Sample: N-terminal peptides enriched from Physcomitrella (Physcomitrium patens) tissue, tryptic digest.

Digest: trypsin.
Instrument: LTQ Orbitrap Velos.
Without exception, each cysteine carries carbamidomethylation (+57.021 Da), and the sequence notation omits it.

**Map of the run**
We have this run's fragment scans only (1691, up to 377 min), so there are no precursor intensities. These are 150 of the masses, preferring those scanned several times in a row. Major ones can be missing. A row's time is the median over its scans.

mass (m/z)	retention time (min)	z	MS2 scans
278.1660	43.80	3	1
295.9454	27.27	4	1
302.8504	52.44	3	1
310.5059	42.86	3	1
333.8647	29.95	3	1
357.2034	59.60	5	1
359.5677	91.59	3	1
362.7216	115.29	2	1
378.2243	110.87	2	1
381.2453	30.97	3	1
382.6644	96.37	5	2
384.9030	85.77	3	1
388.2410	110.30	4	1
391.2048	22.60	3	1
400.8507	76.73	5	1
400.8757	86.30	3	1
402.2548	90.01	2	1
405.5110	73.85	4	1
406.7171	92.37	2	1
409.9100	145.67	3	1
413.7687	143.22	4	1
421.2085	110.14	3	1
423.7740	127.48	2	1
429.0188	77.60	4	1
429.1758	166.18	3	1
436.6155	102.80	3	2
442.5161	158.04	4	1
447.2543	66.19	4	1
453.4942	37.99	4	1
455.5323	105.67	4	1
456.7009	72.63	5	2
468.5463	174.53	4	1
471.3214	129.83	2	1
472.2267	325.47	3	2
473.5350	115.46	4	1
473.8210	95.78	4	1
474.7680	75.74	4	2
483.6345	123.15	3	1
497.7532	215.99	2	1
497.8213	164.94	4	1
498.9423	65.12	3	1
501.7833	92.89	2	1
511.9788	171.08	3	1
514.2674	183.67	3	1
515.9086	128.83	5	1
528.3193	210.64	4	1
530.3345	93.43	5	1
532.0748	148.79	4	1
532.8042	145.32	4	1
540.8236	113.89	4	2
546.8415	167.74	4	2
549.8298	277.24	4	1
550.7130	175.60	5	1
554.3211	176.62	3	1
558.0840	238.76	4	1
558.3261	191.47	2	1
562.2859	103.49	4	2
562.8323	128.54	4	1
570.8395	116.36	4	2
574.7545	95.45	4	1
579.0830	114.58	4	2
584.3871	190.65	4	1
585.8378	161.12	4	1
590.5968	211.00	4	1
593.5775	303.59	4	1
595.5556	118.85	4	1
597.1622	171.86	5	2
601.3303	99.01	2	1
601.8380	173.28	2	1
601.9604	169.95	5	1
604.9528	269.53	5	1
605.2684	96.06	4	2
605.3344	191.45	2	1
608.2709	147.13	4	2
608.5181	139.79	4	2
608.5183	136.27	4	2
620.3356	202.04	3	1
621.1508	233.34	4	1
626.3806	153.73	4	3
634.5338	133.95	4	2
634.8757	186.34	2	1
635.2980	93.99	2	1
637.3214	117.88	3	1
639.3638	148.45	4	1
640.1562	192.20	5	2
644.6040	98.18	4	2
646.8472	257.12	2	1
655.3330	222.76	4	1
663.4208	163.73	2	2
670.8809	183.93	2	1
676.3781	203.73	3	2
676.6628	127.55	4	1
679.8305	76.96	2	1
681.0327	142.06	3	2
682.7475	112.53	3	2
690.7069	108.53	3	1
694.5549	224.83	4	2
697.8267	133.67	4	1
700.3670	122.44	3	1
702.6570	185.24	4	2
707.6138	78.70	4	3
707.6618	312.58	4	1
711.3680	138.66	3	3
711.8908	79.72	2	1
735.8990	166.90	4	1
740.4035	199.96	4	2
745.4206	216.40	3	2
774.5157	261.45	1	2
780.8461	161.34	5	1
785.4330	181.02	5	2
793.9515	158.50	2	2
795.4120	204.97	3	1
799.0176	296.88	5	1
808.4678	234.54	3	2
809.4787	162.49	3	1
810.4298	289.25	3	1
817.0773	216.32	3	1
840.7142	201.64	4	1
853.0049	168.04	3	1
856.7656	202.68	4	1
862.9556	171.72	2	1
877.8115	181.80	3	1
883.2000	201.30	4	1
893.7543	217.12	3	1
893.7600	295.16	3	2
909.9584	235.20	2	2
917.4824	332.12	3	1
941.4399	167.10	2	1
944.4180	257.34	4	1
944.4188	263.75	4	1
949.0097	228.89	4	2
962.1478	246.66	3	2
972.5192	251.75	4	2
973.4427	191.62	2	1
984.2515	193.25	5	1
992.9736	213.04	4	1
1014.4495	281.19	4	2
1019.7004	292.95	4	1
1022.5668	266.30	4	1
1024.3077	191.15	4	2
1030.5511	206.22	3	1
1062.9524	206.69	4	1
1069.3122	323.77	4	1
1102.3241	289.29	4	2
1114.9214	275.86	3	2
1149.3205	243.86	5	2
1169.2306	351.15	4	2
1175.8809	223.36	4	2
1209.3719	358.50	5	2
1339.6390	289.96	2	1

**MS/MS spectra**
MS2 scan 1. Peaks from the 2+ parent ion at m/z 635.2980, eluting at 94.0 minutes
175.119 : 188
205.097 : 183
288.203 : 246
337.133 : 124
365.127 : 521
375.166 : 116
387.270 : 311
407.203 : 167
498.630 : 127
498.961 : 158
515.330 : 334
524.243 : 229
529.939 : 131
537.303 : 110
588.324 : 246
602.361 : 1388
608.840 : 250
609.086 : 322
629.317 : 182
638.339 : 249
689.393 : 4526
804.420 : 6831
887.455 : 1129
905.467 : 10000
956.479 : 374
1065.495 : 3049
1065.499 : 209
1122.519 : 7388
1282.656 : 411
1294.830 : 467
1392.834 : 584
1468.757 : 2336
Interpreted peaks:
175.12,y1 +R
288.20,y2 +L
387.27,y3 +V
515.33,y4 +Q
602.36,y5 +S
689.39,y6 +S
804.42,y7 +D
905.47,y8 +T
1065.50,y9 +C
1122.52,y10 +G
205.10,b2 +FG
365.13,b3 +C
887.46,y8-H2O
524.24,y9-H2O++
337.13,a3
First choice: FGCTDSSQVLR (prob. 99%)
Source protein: Ribulose bisphosphate carboxylase small subunit, chloroplastic (LOC112290816, A0A2K1JM50)

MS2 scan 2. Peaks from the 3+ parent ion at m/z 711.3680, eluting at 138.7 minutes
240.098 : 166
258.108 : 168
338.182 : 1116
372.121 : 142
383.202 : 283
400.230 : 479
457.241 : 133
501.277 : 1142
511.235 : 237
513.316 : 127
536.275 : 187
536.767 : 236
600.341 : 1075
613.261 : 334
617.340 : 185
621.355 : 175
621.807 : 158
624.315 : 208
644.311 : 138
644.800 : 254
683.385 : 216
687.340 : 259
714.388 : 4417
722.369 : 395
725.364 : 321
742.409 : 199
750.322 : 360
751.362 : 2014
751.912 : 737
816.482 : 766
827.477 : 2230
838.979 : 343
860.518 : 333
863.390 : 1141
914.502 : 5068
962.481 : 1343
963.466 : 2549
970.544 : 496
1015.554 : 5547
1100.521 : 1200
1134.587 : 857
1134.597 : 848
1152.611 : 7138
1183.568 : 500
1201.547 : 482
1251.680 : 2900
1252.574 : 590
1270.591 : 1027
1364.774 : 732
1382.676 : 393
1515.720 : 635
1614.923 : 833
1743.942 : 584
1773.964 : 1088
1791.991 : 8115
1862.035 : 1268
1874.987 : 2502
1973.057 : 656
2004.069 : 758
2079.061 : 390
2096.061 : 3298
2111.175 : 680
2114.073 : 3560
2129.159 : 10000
Interpreted peaks:
400.23,y3 +PQR
501.28,y4 +T
600.34,y5 +V
714.39,y6 +N
827.48,y7 +I
914.50,y8 +S
1015.55,y9 +T
1152.61,y10 +H
1251.68,y11 +V
1364.77,y12 +L
1614.92,y14 +LH
1743.94,y15 +E
1874.99,y16 +M
258.11,b2 +QE
383.20,y3-NH3
1134.60,y10-H2O
617.34,y11-H2O++
742.41,y13-H2O++
240.10,b2-H2O
372.12,b3-NH3
613.26,b5-H2O
750.32,b6-H2O
962.48,b8-H2O
963.47,b8-NH3
1100.52,b9-NH3
644.31,b11-H2O++
644.80,b11-NH3++
1515.72,b13-NH3
338.18,internal VHT
511.24,internal MELH
First choice: QEMELHLVHTSINVTPQR (prob. 99%)
Source protein: Alpha-carbonic anhydrase domain-containing protein (LOC112284350, A0A7I4EI16)

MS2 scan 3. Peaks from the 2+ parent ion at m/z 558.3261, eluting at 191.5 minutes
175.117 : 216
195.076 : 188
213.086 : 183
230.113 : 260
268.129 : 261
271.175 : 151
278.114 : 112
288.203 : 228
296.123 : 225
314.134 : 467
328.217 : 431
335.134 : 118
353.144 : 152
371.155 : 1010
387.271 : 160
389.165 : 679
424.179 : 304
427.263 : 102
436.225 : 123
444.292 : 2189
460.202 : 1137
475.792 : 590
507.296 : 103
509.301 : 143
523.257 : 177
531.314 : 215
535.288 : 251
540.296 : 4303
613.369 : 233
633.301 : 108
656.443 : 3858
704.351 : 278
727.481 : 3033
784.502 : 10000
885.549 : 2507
Interpreted peaks:
175.12,y1 +R
288.20,y2 +I
387.27,y3 +V
444.29,y4 +G
656.44,y6 +VL
727.48,y7 +A
784.50,y8 +G
885.55,y9 +T
389.17,b4
460.20,b5 +A
271.18,y2-NH3
427.26,y4-NH3
213.09,b2-H2O
314.13,b3-H2O
371.16,b4-H2O
230.11,internal TGA
First choice: (+42.01)-STTGAVLGVIR (prob. 99%)
Source protein: PI31 proteasome regulator N-terminal domain-containing protein (LOC112289503, A0A7I4AH06)

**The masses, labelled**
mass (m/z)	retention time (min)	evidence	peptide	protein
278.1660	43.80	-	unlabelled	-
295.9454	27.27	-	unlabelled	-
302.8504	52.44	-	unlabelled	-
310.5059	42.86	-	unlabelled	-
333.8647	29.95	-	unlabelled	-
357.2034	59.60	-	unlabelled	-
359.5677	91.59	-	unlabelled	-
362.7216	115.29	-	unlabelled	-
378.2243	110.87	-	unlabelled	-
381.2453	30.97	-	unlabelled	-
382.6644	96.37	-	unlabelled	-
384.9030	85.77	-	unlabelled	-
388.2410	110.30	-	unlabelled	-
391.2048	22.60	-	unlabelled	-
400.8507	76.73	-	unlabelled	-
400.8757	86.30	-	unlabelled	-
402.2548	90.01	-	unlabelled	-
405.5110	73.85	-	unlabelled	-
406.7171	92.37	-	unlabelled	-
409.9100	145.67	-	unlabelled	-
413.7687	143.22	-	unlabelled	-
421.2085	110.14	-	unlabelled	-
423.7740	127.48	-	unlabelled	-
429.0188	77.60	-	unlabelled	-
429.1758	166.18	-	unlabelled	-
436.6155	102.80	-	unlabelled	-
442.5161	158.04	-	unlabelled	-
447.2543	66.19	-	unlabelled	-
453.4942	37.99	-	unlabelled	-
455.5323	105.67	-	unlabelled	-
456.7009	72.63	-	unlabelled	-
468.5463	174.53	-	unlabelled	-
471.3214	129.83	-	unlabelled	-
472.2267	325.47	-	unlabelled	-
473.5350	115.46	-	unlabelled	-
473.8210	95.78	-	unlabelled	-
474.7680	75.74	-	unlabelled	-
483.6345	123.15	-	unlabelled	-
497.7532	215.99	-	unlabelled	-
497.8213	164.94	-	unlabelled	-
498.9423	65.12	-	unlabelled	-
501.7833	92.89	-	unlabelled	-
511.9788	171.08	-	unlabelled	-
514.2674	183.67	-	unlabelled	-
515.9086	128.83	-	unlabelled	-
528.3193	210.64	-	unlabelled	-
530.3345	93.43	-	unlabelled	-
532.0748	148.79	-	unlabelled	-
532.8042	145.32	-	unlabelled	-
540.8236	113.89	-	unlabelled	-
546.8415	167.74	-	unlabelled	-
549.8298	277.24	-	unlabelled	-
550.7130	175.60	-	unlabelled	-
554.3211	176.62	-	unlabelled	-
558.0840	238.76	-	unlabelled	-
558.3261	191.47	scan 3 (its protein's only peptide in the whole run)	(+42.01)-STTGAVLGVIR	PI31 proteasome regulator N-terminal domain-containing protein (A0A7I4AH06) (rests on one peptide)
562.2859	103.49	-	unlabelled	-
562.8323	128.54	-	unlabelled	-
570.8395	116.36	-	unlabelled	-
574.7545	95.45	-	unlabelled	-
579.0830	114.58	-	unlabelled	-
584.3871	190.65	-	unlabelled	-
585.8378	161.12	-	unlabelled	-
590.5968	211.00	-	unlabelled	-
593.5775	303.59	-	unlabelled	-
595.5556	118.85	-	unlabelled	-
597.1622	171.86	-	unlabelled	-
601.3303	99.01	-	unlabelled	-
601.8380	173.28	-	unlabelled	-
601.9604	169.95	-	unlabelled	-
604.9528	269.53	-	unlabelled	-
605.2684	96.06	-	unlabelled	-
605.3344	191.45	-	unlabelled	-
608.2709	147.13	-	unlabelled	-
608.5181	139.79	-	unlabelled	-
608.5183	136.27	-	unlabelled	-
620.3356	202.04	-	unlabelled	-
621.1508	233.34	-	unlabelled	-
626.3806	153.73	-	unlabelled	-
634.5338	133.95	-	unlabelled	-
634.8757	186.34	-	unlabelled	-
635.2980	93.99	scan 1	FGCTDSSQVLR	Ribulose bisphosphate carboxylase small subunit, chloroplastic (A0A2K1JM50)
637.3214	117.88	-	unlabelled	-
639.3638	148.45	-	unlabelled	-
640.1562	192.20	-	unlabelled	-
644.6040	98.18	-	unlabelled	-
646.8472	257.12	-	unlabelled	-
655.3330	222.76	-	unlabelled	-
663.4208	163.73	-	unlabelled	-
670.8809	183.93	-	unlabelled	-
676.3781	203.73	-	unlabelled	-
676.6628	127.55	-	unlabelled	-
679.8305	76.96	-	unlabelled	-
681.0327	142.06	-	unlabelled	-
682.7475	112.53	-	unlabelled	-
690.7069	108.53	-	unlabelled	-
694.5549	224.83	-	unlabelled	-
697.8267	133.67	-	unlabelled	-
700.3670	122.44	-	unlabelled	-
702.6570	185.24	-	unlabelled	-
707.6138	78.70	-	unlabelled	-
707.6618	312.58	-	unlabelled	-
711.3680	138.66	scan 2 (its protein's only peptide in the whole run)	QEMELHLVHTSINVTPQR	Alpha-carbonic anhydrase domain-containing protein (A0A7I4EI16) (rests on one peptide)
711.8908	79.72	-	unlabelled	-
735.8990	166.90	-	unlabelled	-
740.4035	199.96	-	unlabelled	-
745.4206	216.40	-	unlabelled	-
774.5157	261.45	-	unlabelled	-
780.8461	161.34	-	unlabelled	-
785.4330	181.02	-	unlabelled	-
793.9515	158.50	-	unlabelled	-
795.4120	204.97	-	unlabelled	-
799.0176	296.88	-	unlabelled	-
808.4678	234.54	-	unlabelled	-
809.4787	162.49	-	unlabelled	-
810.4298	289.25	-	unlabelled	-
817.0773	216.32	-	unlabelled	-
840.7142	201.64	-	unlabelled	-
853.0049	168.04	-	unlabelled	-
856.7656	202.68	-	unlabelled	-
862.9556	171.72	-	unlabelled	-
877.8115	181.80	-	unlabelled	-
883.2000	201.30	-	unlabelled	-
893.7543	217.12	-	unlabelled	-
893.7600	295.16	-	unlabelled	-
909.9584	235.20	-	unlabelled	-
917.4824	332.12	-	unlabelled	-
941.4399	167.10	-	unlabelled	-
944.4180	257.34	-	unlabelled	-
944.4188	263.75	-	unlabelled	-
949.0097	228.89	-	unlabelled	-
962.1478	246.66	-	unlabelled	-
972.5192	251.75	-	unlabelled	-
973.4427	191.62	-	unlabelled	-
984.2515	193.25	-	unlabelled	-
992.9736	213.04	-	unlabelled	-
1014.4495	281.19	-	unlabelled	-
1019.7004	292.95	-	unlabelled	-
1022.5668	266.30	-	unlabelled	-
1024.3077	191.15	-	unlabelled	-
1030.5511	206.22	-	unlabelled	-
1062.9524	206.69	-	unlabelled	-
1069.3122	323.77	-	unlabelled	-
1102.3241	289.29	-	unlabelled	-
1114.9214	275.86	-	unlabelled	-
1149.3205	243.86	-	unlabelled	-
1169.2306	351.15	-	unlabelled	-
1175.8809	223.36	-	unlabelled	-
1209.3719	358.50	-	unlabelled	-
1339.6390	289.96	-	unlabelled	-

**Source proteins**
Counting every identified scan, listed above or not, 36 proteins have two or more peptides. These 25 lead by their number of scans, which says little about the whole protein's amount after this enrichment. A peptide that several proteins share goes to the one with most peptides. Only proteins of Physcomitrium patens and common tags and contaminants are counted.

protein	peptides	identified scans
Ribulose bisphosphate carboxylase large chain (rbcL, P34915)	10	20
Anaerobic nitrite reductase GLB0 (GLB0, Q9M630)	2	18
Ribulose bisphosphate carboxylase small subunit, chloroplastic (LOC112290816, A0A2K1JM50)	4	8
Uncharacterized protein (LOC112278633, A0A2K1I9Q9)	5	6
Lipoxygenase (LOC112292633, A9U1H4)	4	5
Chloroplast Hsp70-2 (D2XNF4)	4	5
Peptidase M6-like domain-containing protein (LOC112292752, A9TDY7)	3	5
Lipoxygenase (LOC112292817, A4ZFY7)	4	4
RNA helicase (LOC112284369, A9SY53)	4	4
NAD(P)-binding domain-containing protein (LOC112292593, A0A7I4F661)	3	4
Uncharacterized protein (LOC112284429, A9SNF1)	3	4
Aspartate aminotransferase (LOC112274424, A0A2K1IRV4)	3	4
Fructose-bisphosphate aldolase (PHYPA_023284, A0A2K1J1I1)	3	4
(S)-2-hydroxy-acid oxidase (LOC112275230, A9RJ44)	3	4
Dehydrin (LOC112282923, A9U2L3)	3	4
Ribosomal protein S18 (PHYPA_029438, A0A2K1IDD7)	3	4
Uncharacterized protein (LOC112287550, A9SDD3)	2	4
Aspartate aminotransferase (LOC112289009, A0A2K1L8V8)	2	4
Keratin, type I cytoskeletal 10 (KRT10, P13645, Homo sapiens), a common contaminant	3	3
Tubulin beta chain (Tub4, A9SJR1)	3	3
(S)-2-hydroxy-acid oxidase (LOC112296042, A9SRU3)	3	3
Lipocalin/cytosolic fatty-acid binding domain-containing protein (LOC112288626, A9SJW5)	3	3
Malic enzyme (PHYPA_010488, A0A2K1KC11)	2	3
NAD-dependent epimerase/dehydratase domain-containing protein (LOC112294838, A9SNN0)	2	3
Enoyl reductase (ER) domain-containing protein (LOC112291566, A9TL14)	2	3